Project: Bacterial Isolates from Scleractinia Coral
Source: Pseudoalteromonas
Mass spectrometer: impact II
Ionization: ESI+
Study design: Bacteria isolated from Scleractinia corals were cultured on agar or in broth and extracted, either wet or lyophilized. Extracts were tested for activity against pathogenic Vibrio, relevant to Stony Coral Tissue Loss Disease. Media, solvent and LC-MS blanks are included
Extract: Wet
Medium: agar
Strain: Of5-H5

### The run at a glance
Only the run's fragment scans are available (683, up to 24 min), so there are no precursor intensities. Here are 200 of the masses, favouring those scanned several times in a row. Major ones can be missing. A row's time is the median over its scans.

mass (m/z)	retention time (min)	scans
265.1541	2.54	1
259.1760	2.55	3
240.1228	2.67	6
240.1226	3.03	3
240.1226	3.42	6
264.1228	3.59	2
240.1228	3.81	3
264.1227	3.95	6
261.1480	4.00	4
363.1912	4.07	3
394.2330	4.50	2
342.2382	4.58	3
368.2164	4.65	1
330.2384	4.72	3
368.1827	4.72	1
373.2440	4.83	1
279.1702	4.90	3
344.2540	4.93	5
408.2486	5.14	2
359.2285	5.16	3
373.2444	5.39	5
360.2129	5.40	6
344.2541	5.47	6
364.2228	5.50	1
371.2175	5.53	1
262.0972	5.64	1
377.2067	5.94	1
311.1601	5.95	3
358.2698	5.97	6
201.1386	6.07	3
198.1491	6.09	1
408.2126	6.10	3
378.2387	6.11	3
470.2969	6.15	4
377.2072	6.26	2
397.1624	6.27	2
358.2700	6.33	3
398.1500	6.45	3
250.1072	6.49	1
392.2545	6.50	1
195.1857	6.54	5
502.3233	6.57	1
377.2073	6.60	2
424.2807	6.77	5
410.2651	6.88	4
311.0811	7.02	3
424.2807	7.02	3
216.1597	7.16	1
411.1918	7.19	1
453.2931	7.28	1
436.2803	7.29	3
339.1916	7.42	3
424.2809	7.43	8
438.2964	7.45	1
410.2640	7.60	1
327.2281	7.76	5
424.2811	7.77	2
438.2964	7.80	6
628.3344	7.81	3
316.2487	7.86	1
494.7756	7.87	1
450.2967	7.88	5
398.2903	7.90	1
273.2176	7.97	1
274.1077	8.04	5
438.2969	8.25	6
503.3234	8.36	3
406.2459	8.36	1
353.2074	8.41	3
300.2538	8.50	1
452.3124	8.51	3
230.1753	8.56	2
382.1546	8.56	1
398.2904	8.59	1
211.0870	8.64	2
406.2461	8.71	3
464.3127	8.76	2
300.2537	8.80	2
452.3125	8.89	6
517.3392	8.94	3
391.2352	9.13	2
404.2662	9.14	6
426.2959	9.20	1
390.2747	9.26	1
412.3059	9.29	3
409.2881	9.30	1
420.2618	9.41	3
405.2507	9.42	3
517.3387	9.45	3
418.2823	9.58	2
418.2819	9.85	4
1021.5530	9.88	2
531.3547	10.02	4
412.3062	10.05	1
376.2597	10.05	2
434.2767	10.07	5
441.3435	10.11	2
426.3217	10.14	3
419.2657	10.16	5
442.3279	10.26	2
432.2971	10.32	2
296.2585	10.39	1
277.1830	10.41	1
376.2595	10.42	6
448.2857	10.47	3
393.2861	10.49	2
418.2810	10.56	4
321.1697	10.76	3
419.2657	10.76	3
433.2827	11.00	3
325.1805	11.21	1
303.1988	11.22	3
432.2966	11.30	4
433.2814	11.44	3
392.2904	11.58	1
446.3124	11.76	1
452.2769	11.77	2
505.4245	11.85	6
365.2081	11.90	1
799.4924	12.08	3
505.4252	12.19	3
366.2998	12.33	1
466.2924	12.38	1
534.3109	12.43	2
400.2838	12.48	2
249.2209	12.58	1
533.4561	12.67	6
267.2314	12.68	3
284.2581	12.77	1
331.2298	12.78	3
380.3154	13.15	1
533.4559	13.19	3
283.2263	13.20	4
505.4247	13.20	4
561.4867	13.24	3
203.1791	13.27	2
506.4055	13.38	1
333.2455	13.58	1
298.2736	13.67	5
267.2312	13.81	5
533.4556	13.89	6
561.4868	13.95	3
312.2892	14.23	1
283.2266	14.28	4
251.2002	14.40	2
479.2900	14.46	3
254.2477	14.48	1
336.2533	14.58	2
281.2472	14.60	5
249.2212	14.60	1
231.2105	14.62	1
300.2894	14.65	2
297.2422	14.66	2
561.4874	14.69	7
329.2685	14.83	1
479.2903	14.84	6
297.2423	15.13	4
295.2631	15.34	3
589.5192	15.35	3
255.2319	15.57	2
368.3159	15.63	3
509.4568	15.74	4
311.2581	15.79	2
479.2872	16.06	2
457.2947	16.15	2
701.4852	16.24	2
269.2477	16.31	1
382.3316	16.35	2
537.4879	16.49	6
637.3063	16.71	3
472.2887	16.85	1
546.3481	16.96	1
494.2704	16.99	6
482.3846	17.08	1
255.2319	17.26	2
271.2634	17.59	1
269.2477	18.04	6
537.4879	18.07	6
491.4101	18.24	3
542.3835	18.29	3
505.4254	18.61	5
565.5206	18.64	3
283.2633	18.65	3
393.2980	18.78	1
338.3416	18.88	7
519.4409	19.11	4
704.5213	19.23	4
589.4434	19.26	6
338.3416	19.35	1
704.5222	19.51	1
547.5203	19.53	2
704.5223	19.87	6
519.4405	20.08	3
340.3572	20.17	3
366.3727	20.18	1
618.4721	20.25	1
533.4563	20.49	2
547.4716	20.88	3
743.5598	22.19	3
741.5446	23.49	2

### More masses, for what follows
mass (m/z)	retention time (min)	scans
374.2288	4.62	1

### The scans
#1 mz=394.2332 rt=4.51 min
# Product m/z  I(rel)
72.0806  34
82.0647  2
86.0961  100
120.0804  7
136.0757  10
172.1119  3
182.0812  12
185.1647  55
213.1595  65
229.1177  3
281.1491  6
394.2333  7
[M+H]+ of C20H31N3O5; a weak lead is Leu-Val-Tyr, CC(C)CC(N)C(=O)NC(C(=O)NC(Cc1ccc(O)cc1)C(=O)O)C(C)C or something close to it. Class: Polypeptides.
Ranked candidates for C20H31N3O5 [M+H]+:
41% Leu-Val-Tyr, CC(C)CC(N)C(=O)NC(C(=O)NC(Cc1ccc(O)cc1)C(=O)O)C(C)C
12% Ile-Val-Tyr, CCC(C)C(N)C(=O)NC(C(=O)NC(Cc1ccc(O)cc1)C(=O)O)C(C)C
47% none of these
Fragment ions:
m/z 394.2333 C20H32N3O5+ precursor
m/z 281.1491 C14H21N2O4+
m/z 213.1595 C11H21N2O2+
m/z 185.1647 C10H21N2O+
m/z 182.0812 C9H12NO3+
m/z 136.0757 C8H10NO+
m/z 120.0804 C8H10N+
m/z 86.0961 C5H12N+
m/z 72.0806 C4H10N+

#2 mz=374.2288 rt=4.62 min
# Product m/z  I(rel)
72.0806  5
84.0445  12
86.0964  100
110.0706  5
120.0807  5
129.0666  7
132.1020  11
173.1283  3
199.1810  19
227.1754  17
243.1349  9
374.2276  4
[M+H]+ of C17H31N3O6; a weak lead is Ile-Ile-Glu, CCC(C)C(N)C(=O)NC(C(=O)NC(CCC(=O)O)C(=O)O)C(C)CC or something close to it.
Ranked candidates for C17H31N3O6 [M+H]+:
16% Ile-Ile-Glu, CCC(C)C(N)C(=O)NC(C(=O)NC(CCC(=O)O)C(=O)O)C(C)CC
10% Leu-Leu-Glu, CC(C)CC(N)C(=O)NC(CC(C)C)C(=O)NC(CCC(=O)O)C(=O)O
7% Ile-Leu-Glu, CCC(C)C(N)C(=O)NC(CC(C)C)C(=O)NC(CCC(=O)O)C(=O)O
5% Leu-Ile-Glu, CCC(C)C(NC(=O)C(N)CC(C)C)C(=O)NC(CCC(=O)O)C(=O)O
62% none of these
Fragment ions:
m/z 374.2276 C17H32N3O6+ precursor
m/z 243.1349 C11H19N2O4+
m/z 227.1754 C12H23N2O2+
m/z 199.1810 C11H23N2O+
m/z 132.1020 C6H14NO2+
m/z 129.0666 C5H9N2O2+
m/z 120.0807 C8H10N+
m/z 110.0706 C5H8N3+
m/z 86.0964 C5H12N+
m/z 84.0445 C4H6NO+
m/z 72.0806 C4H10N+

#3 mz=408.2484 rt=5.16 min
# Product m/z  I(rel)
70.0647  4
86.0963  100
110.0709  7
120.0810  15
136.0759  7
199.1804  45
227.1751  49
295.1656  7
[M+H]+ of C21H33N3O5; a weak lead is Ile-Ile-Tyr, CCC(C)C(N)C(=O)NC(C(=O)NC(Cc1ccc(O)cc1)C(=O)O)C(C)CC or something close to it. Class: Polypeptides.
Ranked candidates for C21H33N3O5 [M+H]+:
14% Ile-Ile-Tyr, CCC(C)C(N)C(=O)NC(C(=O)NC(Cc1ccc(O)cc1)C(=O)O)C(C)CC
8% Ile-Leu-Tyr, CCC(C)C(N)C(=O)NC(CC(C)C)C(=O)NC(Cc1ccc(O)cc1)C(=O)O
6% Leu-Leu-Tyr, CC(C)CC(N)C(=O)NC(CC(C)C)C(=O)NC(Cc1ccc(O)cc1)C(=O)O
6% Leu-Ile-Tyr, CCC(C)C(NC(=O)C(N)CC(C)C)C(=O)NC(Cc1ccc(O)cc1)C(=O)O
66% none of these
Fragment ions:
m/z 295.1656 C15H23N2O4+
m/z 227.1751 C12H23N2O2+
m/z 199.1804 C11H23N2O+
m/z 136.0759 C8H10NO+
m/z 120.0810 C8H10N+
m/z 110.0709 C5H8N3+
m/z 86.0963 C5H12N+
m/z 70.0647 C4H8N+

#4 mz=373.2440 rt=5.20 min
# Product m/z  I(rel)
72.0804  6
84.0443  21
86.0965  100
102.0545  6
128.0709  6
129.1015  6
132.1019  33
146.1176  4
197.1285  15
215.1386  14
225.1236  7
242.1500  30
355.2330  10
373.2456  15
[M+H]+ of C17H32N4O5; a weak lead is Gln-Leu-Ile, CCC(C)C(NC(=O)C(CC(C)C)NC(=O)C(N)CCC(N)=O)C(=O)O or something close to it.
Fragment ions:
m/z 373.2456 C17H33N4O5+ precursor
m/z 355.2330 C17H31N4O4+
m/z 242.1500 C11H20N3O3+
m/z 225.1236 C11H17N2O3+
m/z 215.1386 C10H19N2O3+
m/z 197.1285 C10H17N2O2+
m/z 146.1176 C7H16NO2+
m/z 132.1019 C6H14NO2+
m/z 129.1015 C6H13N2O+
m/z 128.0709 C6H10NO2+
m/z 102.0545 C4H8NO2+
m/z 86.0965 C5H12N+
m/z 84.0443 C4H6NO+
m/z 72.0804 C4H10N+

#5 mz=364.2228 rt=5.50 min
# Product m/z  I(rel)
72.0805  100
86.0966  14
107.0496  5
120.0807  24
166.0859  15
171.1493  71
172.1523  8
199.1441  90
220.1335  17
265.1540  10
Likely Val-Val-Phe, CC(C)C(N)C(=O)NC(C(=O)NC(Cc1ccccc1)C(=O)O)C(C)C or a close isomer (C19H29N3O4, [M+H]+). Class: Polypeptides.
Fragment ions:
m/z 265.1540 C14H21N2O3+
m/z 220.1335 C13H18NO2+
m/z 199.1441 C10H19N2O2+
m/z 171.1493 C9H19N2O+
m/z 166.0859 C9H12NO2+
m/z 120.0807 C8H10N+
m/z 107.0496 C7H7O+
m/z 86.0966 C5H12N+
m/z 72.0805 C4H10N+

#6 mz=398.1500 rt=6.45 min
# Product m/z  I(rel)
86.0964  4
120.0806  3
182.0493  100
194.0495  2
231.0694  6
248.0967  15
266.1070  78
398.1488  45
Likely 2-Methylthioribosyl-trans-zeatin, CSc1nc(NCC=C(C)CO)c2ncn(C3OC(CO)C(O)C3O)c2n1 (C16H23N5O5S, [M+H]+).
Ranked candidates for C16H23N5O5S [M+H]+:
70% 2-Methylthioribosyl-trans-zeatin, CSc1nc(NCC=C(C)CO)c2ncn(C3OC(CO)C(O)C3O)c2n1
30% none of these
Fragment ions:
m/z 398.1488 C16H24N5O5S+ precursor
m/z 266.1070 C11H16N5OS+
m/z 248.0967 C11H14N5S+
m/z 182.0493 C6H8N5S+
m/z 86.0964 C5H12N+

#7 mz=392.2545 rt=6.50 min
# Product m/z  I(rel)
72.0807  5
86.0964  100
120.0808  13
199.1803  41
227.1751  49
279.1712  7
[M+H]+ of C21H33N3O4; a weak lead is Leu-Leu-Phe, CC(C)CC(N)C(=O)NC(CC(C)C)C(=O)NC(Cc1ccccc1)C(=O)O or something close to it. Class: Polypeptides.
Ranked candidates for C21H33N3O4 [M+H]+:
21% Leu-Leu-Phe, CC(C)CC(N)C(=O)NC(CC(C)C)C(=O)NC(Cc1ccccc1)C(=O)O
5% Ile-Leu-Phe, CCC(C)C(N)C(=O)NC(CC(C)C)C(=O)NC(Cc1ccccc1)C(=O)O
5% Leu-Ile-Phe, CCC(C)C(NC(=O)C(N)CC(C)C)C(=O)NC(Cc1ccccc1)C(=O)O
4% Ile-Ile-Phe, CCC(C)C(N)C(=O)NC(C(=O)NC(Cc1ccccc1)C(=O)O)C(C)CC
65% none of these
Fragment ions:
m/z 279.1712 C15H23N2O3+
m/z 227.1751 C12H23N2O2+
m/z 199.1803 C11H23N2O+
m/z 120.0808 C8H10N+
m/z 86.0964 C5H12N+
m/z 72.0807 C4H10N+

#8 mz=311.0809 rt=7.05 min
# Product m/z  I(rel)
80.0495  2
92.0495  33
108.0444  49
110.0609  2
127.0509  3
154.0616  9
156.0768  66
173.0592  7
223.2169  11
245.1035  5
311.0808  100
[M+H]+ of Sulfadimethoxine (C12H14N4O4S); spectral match. n1c(OC)cc(NS(=O)(=O)c2ccc(N)cc2)nc1OC. Belongs to Benzene and substituted derivatives.
Fragment ions:
m/z 311.0808 C12H15N4O4S+ precursor
m/z 245.1035 C12H13N4O2+
m/z 156.0768 C6H10N3O2+
m/z 154.0616 C6H8N3O2+
m/z 127.0509 C5H7N2O2+
m/z 108.0444 C6H6NO+
m/z 92.0495 C6H6N+
m/z 80.0495 C5H6N+

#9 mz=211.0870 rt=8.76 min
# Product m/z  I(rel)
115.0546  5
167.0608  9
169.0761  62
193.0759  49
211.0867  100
Likely 1-acetyl beta carboline, CC(=O)c1nccc2c1[nH]c1ccccc12 (C13H10N2O, [M+H]+).
Ranked candidates for C13H10N2O [M+H]+:
74% 1-acetyl beta carboline, CC(=O)c1nccc2c1[nH]c1ccccc12
5% 1-(3H-benzo[e]benzimidazol-2-yl)ethanone, CC(=O)c1nc2c(ccc3ccccc32)[nH]1
21% none of these
Fragment ions:
m/z 211.0867 C13H11N2O+ precursor
m/z 193.0759 C13H9N2+
m/z 169.0761 C11H9N2+
m/z 167.0608 C11H7N2+
m/z 115.0546 C9H7+

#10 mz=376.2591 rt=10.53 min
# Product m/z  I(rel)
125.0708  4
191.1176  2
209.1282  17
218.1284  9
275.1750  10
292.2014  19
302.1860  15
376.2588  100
Tentatively CC(C)(C)C(=O)Nc1cc(NC(=O)C(C)(C)C)cc(NC(=O)C(C)(C)C)c1 (C21H33N3O3, [M+H]+). Class: Benzene and substituted derivatives.
Ranked candidates for C21H33N3O3 [M+H]+:
69% CC(C)(C)C(=O)Nc1cc(NC(=O)C(C)(C)C)cc(NC(=O)C(C)(C)C)c1
31% none of these
Fragment ions:
m/z 376.2588 C21H34N3O3+ precursor
m/z 302.1860 C17H24N3O2+
m/z 292.2014 C16H26N3O2+
m/z 275.1750 C16H23N2O2+
m/z 218.1284 C12H16N3O+
m/z 209.1282 C11H17N2O2+
m/z 191.1176 C11H15N2O+
m/z 125.0708 C6H9N2O+

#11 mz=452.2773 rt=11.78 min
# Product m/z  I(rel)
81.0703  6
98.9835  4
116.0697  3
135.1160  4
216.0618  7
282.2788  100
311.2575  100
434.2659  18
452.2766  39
Lipid: LPE 16:1 (C21H42NO7P, [M+H]+).
Fragment ions:
m/z 452.2766 C21H43NO7P+ precursor
m/z 434.2659 C21H41NO6P+
m/z 311.2575 C19H35O3+
m/z 282.2788 C18H36NO+
m/z 216.0618 C5H15NO6P+
m/z 135.1160 C10H15+
m/z 98.9835 H4O4P+
m/z 81.0703 C6H9+

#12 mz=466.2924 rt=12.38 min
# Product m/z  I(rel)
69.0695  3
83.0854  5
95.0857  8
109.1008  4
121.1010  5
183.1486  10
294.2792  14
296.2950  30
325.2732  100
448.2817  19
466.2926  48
[M+H]+ of LPE 17:1, C22H44NO7P (rule-based lipid annotation).
Fragment ions:
m/z 466.2926 C22H45NO7P+ precursor
m/z 448.2817 C22H43NO6P+
m/z 325.2732 C20H37O3+
m/z 296.2950 C19H38NO+
m/z 294.2792 C19H36NO+
m/z 121.1010 C9H13+
m/z 109.1008 C8H13+
m/z 95.0857 C7H11+
m/z 83.0854 C6H11+

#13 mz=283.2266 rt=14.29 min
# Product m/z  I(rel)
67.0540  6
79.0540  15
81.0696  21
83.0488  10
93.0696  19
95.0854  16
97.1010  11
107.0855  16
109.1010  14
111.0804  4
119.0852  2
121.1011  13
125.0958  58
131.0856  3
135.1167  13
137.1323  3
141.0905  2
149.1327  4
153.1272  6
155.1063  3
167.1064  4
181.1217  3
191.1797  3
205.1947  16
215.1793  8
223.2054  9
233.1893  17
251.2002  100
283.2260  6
A weak lead: FA 16:2;O methyl ester, C17H30O3, [M+H]+.
Fragment ions:
m/z 283.2260 C17H31O3+ precursor
m/z 251.2002 C16H27O2+
m/z 233.1893 C16H25O+
m/z 223.2054 C15H27O+
m/z 215.1793 C16H23+
m/z 205.1947 C15H25+
m/z 153.1272 C10H17O+
m/z 149.1327 C11H17+
m/z 135.1167 C10H15+
m/z 125.0958 C8H13O+
m/z 121.1011 C9H13+
m/z 111.0804 C7H11O+
m/z 109.1010 C8H13+
m/z 107.0855 C8H11+
m/z 97.1010 C7H13+
m/z 95.0854 C7H11+
m/z 93.0696 C7H9+
m/z 83.0488 C5H7O+
m/z 81.0696 C6H9+
m/z 79.0540 C6H7+
m/z 67.0540 C5H7+

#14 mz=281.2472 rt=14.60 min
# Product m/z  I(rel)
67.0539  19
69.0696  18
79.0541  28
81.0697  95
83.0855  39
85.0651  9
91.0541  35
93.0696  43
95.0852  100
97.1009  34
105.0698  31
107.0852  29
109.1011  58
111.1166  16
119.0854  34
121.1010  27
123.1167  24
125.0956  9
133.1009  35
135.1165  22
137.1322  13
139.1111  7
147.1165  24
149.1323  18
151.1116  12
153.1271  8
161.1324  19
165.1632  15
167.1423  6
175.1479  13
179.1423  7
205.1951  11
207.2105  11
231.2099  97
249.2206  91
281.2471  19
A weak lead: FA 17:2 methyl ester, C18H32O2, [M+H]+.
Fragment ions:
m/z 281.2471 C18H33O2+ precursor
m/z 249.2206 C17H29O+
m/z 231.2099 C17H27+
m/z 207.2105 C15H27+
m/z 205.1951 C15H25+
m/z 179.1423 C12H19O+
m/z 167.1423 C11H19O+
m/z 165.1632 C12H21+
m/z 153.1271 C10H17O+
m/z 151.1116 C10H15O+
m/z 149.1323 C11H17+
m/z 147.1165 C11H15+
m/z 139.1111 C9H15O+
m/z 137.1322 C10H17+
m/z 135.1165 C10H15+
m/z 133.1009 C10H13+
m/z 125.0956 C8H13O+
m/z 123.1167 C9H15+
m/z 121.1010 C9H13+
m/z 119.0854 C9H11+
m/z 111.1166 C8H15+
m/z 109.1011 C8H13+
m/z 107.0852 C8H11+
m/z 105.0698 C8H9+
m/z 97.1009 C7H13+
m/z 95.0852 C7H11+
m/z 93.0696 C7H9+
m/z 91.0541 C7H7+
m/z 85.0651 C5H9O+
m/z 83.0855 C6H11+
m/z 81.0697 C6H9+
m/z 79.0541 C6H7+
m/z 69.0696 C5H9+
m/z 67.0539 C5H7+

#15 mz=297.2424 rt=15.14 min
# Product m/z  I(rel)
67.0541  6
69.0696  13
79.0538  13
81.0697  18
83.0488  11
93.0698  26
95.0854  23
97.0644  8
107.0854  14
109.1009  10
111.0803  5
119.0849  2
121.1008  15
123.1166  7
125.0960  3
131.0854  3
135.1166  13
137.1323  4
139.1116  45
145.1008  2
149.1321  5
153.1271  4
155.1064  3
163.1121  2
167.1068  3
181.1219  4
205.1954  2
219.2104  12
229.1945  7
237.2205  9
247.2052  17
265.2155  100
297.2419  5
A weak lead: FA 17:2;O methyl ester, C18H32O3, [M+H]+.
Fragment ions:
m/z 297.2419 C18H33O3+ precursor
m/z 265.2155 C17H29O2+
m/z 247.2052 C17H27O+
m/z 237.2205 C16H29O+
m/z 229.1945 C17H25+
m/z 219.2104 C16H27+
m/z 149.1321 C11H17+
m/z 139.1116 C9H15O+
m/z 137.1323 C10H17+
m/z 135.1166 C10H15+
m/z 123.1166 C9H15+
m/z 121.1008 C9H13+
m/z 111.0803 C7H11O+
m/z 109.1009 C8H13+
m/z 107.0854 C8H11+
m/z 97.0644 C6H9O+
m/z 95.0854 C7H11+
m/z 93.0698 C7H9+
m/z 83.0488 C5H7O+
m/z 81.0697 C6H9+
m/z 79.0538 C6H7+
m/z 69.0696 C5H9+
m/z 67.0541 C5H7+

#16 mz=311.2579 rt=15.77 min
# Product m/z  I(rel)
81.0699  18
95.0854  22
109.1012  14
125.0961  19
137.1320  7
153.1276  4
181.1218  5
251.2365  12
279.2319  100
Likely the lipid FA 18:2;O methyl ester (C19H34O3, [M+H]+).
Fragment ions:
m/z 279.2319 C18H31O2+
m/z 251.2365 C17H31O+
m/z 181.1218 C11H17O2+
m/z 137.1320 C10H17+
m/z 125.0961 C8H13O+
m/z 109.1012 C8H13+
m/z 95.0854 C7H11+
m/z 81.0699 C6H9+

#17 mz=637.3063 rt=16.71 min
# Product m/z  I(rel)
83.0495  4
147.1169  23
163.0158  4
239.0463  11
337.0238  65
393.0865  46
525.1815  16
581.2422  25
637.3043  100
Tentatively CC(C)(C)c1ccc(OP2(=O)OCC3(CO2)COP(=O)(Oc2ccc(C(C)(C)C)cc2C(C)(C)C)OC3)c(C(C)(C)C)c1 (C33H50O8P2, [M+H]+).
Ranked candidates for C33H50O8P2 [M+H]+:
63% CC(C)(C)c1ccc(OP2(=O)OCC3(CO2)COP(=O)(Oc2ccc(C(C)(C)C)cc2C(C)(C)C)OC3)c(C(C)(C)C)c1
37% none of these
Fragment ions:
m/z 637.3043 C33H51O8P2+ precursor
m/z 581.2422 C29H43O8P2+
m/z 525.1815 C25H35O8P2+
m/z 393.0865 C15H23O8P2+
m/z 239.0463 C11H12O4P+
m/z 163.0158 C5H8O4P+
m/z 147.1169 C11H15+
m/z 83.0495 C5H7O+

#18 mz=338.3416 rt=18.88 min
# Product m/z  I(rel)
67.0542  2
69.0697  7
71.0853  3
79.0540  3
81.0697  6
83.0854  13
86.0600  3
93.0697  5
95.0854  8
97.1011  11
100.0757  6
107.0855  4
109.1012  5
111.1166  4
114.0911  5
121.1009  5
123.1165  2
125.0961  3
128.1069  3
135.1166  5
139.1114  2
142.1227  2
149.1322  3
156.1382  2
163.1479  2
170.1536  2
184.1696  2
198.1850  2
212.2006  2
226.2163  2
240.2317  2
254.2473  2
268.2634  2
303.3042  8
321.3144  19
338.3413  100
FA 22:1 amide, C22H43NO, [M+H]+ (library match).
Fragment ions:
m/z 338.3413 C22H44NO+ precursor
m/z 321.3144 C22H41O+
m/z 303.3042 C22H39+
m/z 268.2634 C17H34NO+
m/z 254.2473 C16H32NO+
m/z 240.2317 C15H30NO+
m/z 226.2163 C14H28NO+
m/z 212.2006 C13H26NO+
m/z 198.1850 C12H24NO+
m/z 170.1536 C10H20NO+
m/z 163.1479 C12H19+
m/z 156.1382 C9H18NO+
m/z 149.1322 C11H17+
m/z 142.1227 C8H16NO+
m/z 139.1114 C9H15O+
m/z 135.1166 C10H15+
m/z 128.1069 C7H14NO+
m/z 125.0961 C8H13O+
m/z 123.1165 C9H15+
m/z 121.1009 C9H13+
m/z 114.0911 C6H12NO+
m/z 111.1166 C8H15+
m/z 109.1012 C8H13+
m/z 107.0855 C8H11+
m/z 100.0757 C5H10NO+
m/z 97.1011 C7H13+
m/z 95.0854 C7H11+
m/z 93.0697 C7H9+
m/z 86.0600 C4H8NO+
m/z 83.0854 C6H11+
m/z 81.0697 C6H9+
m/z 79.0540 C6H7+
m/z 71.0853 C5H11+
m/z 69.0697 C5H9+
m/z 67.0542 C5H7+

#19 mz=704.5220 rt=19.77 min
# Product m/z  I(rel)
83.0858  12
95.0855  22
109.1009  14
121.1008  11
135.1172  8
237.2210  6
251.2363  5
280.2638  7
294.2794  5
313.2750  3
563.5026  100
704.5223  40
PE 33:1, C38H74NO8P, [M+H]+; phosphatidylethanolamine by its class-specific fragments. Only the total of carbons and double bonds is known.
Fragment ions:
m/z 704.5223 C38H75NO8P+ precursor
m/z 563.5026 C36H67O4+
m/z 294.2794 C19H36NO+
m/z 280.2638 C18H34NO+
m/z 251.2363 C17H31O+
m/z 237.2210 C16H29O+
m/z 135.1172 C10H15+
m/z 121.1008 C9H13+
m/z 109.1009 C8H13+
m/z 95.0855 C7H11+
m/z 83.0858 C6H11+

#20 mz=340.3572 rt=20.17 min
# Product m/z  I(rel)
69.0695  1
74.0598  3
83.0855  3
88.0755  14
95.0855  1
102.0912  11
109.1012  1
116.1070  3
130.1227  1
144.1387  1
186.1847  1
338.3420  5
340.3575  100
[M+H]+ of C22H45NO; a weak lead is Docosanamide, CCCCCCCCCCCCCCCCCCCCCC(N)=O or something close to it.
Fragment ions:
m/z 340.3575 C22H46NO+ precursor
m/z 186.1847 C11H24NO+
m/z 144.1387 C8H18NO+
m/z 130.1227 C7H16NO+
m/z 116.1070 C6H14NO+
m/z 109.1012 C8H13+
m/z 102.0912 C5H12NO+
m/z 95.0855 C7H11+
m/z 88.0755 C4H10NO+
m/z 83.0855 C6H11+
m/z 74.0598 C3H8NO+
m/z 69.0695 C5H9+

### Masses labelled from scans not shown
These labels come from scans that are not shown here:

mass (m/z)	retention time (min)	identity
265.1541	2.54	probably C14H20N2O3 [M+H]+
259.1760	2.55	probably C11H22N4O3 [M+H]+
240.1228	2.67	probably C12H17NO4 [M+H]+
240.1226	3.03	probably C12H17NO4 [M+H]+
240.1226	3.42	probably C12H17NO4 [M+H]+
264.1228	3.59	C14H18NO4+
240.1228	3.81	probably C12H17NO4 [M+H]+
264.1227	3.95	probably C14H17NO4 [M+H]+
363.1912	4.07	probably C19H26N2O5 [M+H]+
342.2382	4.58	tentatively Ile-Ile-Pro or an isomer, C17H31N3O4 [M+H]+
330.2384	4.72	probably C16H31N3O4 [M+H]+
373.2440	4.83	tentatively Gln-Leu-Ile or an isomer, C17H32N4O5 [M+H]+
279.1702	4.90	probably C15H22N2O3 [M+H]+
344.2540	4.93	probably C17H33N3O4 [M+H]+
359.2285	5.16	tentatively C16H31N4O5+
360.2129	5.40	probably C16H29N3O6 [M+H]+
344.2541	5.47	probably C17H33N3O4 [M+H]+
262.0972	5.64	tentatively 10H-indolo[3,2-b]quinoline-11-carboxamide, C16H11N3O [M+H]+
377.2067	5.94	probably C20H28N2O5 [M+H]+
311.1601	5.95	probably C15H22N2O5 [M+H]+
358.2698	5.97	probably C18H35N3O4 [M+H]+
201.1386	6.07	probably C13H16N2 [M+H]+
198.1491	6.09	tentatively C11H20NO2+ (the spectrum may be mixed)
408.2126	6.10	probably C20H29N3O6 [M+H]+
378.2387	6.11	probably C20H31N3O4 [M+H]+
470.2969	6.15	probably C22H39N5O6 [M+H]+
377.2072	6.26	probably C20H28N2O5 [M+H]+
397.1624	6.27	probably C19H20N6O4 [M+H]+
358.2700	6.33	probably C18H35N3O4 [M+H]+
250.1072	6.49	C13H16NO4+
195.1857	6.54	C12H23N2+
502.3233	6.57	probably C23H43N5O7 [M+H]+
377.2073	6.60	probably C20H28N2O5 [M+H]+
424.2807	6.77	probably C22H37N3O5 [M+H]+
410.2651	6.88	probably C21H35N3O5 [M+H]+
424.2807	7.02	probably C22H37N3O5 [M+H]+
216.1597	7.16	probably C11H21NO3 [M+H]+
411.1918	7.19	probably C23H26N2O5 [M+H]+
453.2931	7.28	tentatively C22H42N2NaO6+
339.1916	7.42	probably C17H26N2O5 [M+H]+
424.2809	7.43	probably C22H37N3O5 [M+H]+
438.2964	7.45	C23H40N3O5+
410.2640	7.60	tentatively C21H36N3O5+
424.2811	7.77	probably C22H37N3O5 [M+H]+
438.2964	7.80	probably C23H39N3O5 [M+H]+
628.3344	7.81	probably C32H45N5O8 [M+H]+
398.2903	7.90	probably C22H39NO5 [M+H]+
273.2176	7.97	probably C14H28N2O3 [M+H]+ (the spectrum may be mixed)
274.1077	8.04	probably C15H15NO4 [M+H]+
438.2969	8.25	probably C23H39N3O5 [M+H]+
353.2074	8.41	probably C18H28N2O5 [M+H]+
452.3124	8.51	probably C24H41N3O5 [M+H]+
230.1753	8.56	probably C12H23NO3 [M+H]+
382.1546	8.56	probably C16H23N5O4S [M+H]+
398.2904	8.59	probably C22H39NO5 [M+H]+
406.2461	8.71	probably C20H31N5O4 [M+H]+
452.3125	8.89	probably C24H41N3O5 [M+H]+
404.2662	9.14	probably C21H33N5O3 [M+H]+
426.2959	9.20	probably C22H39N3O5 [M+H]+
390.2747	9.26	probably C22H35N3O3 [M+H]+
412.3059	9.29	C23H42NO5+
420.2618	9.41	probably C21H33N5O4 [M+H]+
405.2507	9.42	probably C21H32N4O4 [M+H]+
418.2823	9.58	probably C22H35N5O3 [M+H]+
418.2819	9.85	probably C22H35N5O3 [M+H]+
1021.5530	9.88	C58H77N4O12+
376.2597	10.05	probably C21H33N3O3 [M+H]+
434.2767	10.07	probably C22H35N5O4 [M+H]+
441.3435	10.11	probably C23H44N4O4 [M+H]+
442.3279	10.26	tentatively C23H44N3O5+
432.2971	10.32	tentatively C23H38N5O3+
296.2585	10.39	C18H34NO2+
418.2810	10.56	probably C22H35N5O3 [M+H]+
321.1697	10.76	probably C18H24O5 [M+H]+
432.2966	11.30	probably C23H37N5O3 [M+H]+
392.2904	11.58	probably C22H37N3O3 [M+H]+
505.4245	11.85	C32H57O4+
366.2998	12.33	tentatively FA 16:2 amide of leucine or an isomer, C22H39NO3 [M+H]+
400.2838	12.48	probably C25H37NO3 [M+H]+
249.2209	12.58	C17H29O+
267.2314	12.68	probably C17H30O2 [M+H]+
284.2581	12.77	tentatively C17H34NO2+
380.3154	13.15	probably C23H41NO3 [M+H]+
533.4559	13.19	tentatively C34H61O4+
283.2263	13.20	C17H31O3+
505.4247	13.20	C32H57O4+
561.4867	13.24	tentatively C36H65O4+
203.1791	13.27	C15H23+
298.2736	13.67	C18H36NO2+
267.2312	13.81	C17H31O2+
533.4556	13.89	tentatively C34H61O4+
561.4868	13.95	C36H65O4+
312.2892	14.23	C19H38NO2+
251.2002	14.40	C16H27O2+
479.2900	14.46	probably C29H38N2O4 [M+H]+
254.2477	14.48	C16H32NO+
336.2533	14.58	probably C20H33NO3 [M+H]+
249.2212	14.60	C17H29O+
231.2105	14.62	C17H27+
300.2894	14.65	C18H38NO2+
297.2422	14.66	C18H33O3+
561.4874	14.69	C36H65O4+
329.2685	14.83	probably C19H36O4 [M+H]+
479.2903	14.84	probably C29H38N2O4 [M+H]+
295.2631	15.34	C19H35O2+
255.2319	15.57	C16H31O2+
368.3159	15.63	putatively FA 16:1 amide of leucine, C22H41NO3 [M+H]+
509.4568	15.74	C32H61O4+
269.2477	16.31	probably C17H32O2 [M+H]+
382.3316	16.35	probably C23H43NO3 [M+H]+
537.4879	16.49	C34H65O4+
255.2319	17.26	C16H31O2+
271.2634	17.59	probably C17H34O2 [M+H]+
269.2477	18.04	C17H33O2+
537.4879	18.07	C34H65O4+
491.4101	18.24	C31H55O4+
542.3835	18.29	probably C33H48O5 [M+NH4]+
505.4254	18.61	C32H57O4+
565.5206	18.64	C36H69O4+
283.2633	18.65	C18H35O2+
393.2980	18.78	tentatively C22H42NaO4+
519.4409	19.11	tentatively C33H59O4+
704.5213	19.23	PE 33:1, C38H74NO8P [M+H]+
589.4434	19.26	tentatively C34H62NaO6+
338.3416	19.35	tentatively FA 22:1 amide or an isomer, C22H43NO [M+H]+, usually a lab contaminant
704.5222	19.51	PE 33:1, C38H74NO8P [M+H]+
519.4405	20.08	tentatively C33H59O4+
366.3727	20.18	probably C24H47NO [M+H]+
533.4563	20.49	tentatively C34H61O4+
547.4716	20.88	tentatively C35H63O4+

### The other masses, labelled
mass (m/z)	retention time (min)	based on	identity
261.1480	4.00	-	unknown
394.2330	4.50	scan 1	tentatively Leu-Val-Tyr or an isomer, C20H31N3O5 [M+H]+
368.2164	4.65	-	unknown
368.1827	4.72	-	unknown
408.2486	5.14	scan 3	tentatively Ile-Ile-Tyr or an isomer, C21H33N3O5 [M+H]+
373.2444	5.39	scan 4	tentatively Gln-Leu-Ile or an isomer, C17H32N4O5 [M+H]+
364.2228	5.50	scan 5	likely Val-Val-Phe or an isomer, C19H29N3O4 [M+H]+
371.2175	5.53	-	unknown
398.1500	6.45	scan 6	likely 2-Methylthioribosyl-trans-zeatin, C16H23N5O5S [M+H]+
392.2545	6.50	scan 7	tentatively Leu-Leu-Phe or an isomer, C21H33N3O4 [M+H]+
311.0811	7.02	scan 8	putatively Sulfadimethoxine, C12H14N4O4S [M+H]+, often an added standard
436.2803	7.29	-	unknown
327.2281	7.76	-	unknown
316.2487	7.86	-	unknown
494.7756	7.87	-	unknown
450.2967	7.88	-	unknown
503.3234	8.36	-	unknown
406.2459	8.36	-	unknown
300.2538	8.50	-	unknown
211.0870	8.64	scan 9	likely 1-acetyl beta carboline, C13H10N2O [M+H]+
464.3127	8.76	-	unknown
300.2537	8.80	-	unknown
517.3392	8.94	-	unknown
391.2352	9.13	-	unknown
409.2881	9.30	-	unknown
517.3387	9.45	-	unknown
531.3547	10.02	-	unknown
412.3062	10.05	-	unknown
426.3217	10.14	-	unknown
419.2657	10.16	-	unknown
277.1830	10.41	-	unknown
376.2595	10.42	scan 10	tentatively CC(C)(C)C(=O)Nc1cc(NC(=O)C(C)(C)C)cc(NC(=O)C(C)(C)C)c1, C21H33N3O3 [M+H]+, usually a lab contaminant
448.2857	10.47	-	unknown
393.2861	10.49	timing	probably [M+NH4]+ of the molecule that gives 376.2595 (C21H33N3O3), usually a lab contaminant
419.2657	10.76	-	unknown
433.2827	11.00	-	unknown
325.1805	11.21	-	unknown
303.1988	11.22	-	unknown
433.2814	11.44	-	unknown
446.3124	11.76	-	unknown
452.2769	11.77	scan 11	LPE 16:1, C21H42NO7P [M+H]+
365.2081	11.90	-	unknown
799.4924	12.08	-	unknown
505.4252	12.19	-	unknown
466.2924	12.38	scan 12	LPE 17:1, C22H44NO7P [M+H]+
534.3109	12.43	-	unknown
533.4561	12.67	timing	probably [2M+H]+ of the molecule that gives 267.2314 (C17H30O2)
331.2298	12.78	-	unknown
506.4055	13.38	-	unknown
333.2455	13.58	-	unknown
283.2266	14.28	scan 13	tentatively FA 16:2;O methyl ester, C17H30O3 [M+H]+
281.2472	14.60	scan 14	tentatively FA 17:2 methyl ester, C18H32O2 [M+H]+
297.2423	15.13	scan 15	tentatively FA 17:2;O methyl ester, C18H32O3 [M+H]+
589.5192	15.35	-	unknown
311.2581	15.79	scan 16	likely FA 18:2;O methyl ester, C19H34O3 [M+H]+
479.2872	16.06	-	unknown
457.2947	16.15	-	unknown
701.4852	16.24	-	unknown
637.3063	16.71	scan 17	tentatively CC(C)(C)c1ccc(OP2(=O)OCC3(CO2)COP(=O)(Oc2ccc(C(C)(C)C)cc2C(C)(C)C)OC3)c(C(C)(C)C)c1, C33H50O8P2 [M+H]+, usually a lab contaminant
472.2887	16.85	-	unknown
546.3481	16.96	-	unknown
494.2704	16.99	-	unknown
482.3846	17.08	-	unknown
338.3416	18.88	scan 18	putatively FA 22:1 amide, C22H43NO [M+H]+, usually a lab contaminant
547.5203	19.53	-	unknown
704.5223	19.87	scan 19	PE 33:1, C38H74NO8P [M+H]+
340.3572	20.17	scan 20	tentatively Docosanamide or an isomer, C22H45NO [M+H]+, usually a lab contaminant
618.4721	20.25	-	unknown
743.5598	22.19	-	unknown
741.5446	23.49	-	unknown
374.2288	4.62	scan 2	tentatively Ile-Ile-Glu or an isomer, C17H31N3O6 [M+H]+

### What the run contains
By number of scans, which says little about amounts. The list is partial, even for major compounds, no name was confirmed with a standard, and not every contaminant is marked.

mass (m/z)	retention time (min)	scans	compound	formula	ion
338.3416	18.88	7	putatively FA 22:1 amide, usually a lab contaminant	C22H43NO	[M+H]+
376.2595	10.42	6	tentatively CC(C)(C)C(=O)Nc1cc(NC(=O)C(C)(C)C)cc(NC(=O)C(C)(C)C)c1, usually a lab contaminant	C21H33N3O3	[M+H]+
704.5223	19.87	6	PE 33:1	C38H74NO8P	[M+H]+
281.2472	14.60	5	tentatively FA 17:2 methyl ester	C18H32O2	[M+H]+
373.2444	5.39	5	tentatively Gln-Leu-Ile or an isomer	C17H32N4O5	[M+H]+
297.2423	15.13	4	tentatively FA 17:2;O methyl ester	C18H32O3	[M+H]+
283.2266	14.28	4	tentatively FA 16:2;O methyl ester	C17H30O3	[M+H]+
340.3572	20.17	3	tentatively Docosanamide or an isomer, usually a lab contaminant	C22H45NO	[M+H]+
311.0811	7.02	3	putatively Sulfadimethoxine, often an added standard	C12H14N4O4S	[M+H]+
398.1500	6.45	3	likely 2-Methylthioribosyl-trans-zeatin	C16H23N5O5S	[M+H]+
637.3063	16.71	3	tentatively CC(C)(C)c1ccc(OP2(=O)OCC3(CO2)COP(=O)(Oc2ccc(C(C)(C)C)cc2C(C)(C)C)OC3)c(C(C)(C)C)c1, usually a lab contaminant	C33H50O8P2	[M+H]+
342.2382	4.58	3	tentatively Ile-Ile-Pro or an isomer	C17H31N3O4	[M+H]+
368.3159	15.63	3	putatively FA 16:1 amide of leucine	C22H41NO3	[M+H]+
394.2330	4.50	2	tentatively Leu-Val-Tyr or an isomer	C20H31N3O5	[M+H]+
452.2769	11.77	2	LPE 16:1	C21H42NO7P	[M+H]+
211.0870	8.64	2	likely 1-acetyl beta carboline	C13H10N2O	[M+H]+
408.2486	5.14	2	tentatively Ile-Ile-Tyr or an isomer	C21H33N3O5	[M+H]+
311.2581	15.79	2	likely FA 18:2;O methyl ester	C19H34O3	[M+H]+
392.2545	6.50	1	tentatively Leu-Leu-Phe or an isomer	C21H33N3O4	[M+H]+
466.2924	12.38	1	LPE 17:1	C22H44NO7P	[M+H]+
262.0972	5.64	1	tentatively 10H-indolo[3,2-b]quinoline-11-carboxamide	C16H11N3O	[M+H]+
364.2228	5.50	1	likely Val-Val-Phe or an isomer	C19H29N3O4	[M+H]+
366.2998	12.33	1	tentatively FA 16:2 amide of leucine or an isomer	C22H39NO3	[M+H]+
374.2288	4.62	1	tentatively Ile-Ile-Glu or an isomer	C17H31N3O6	[M+H]+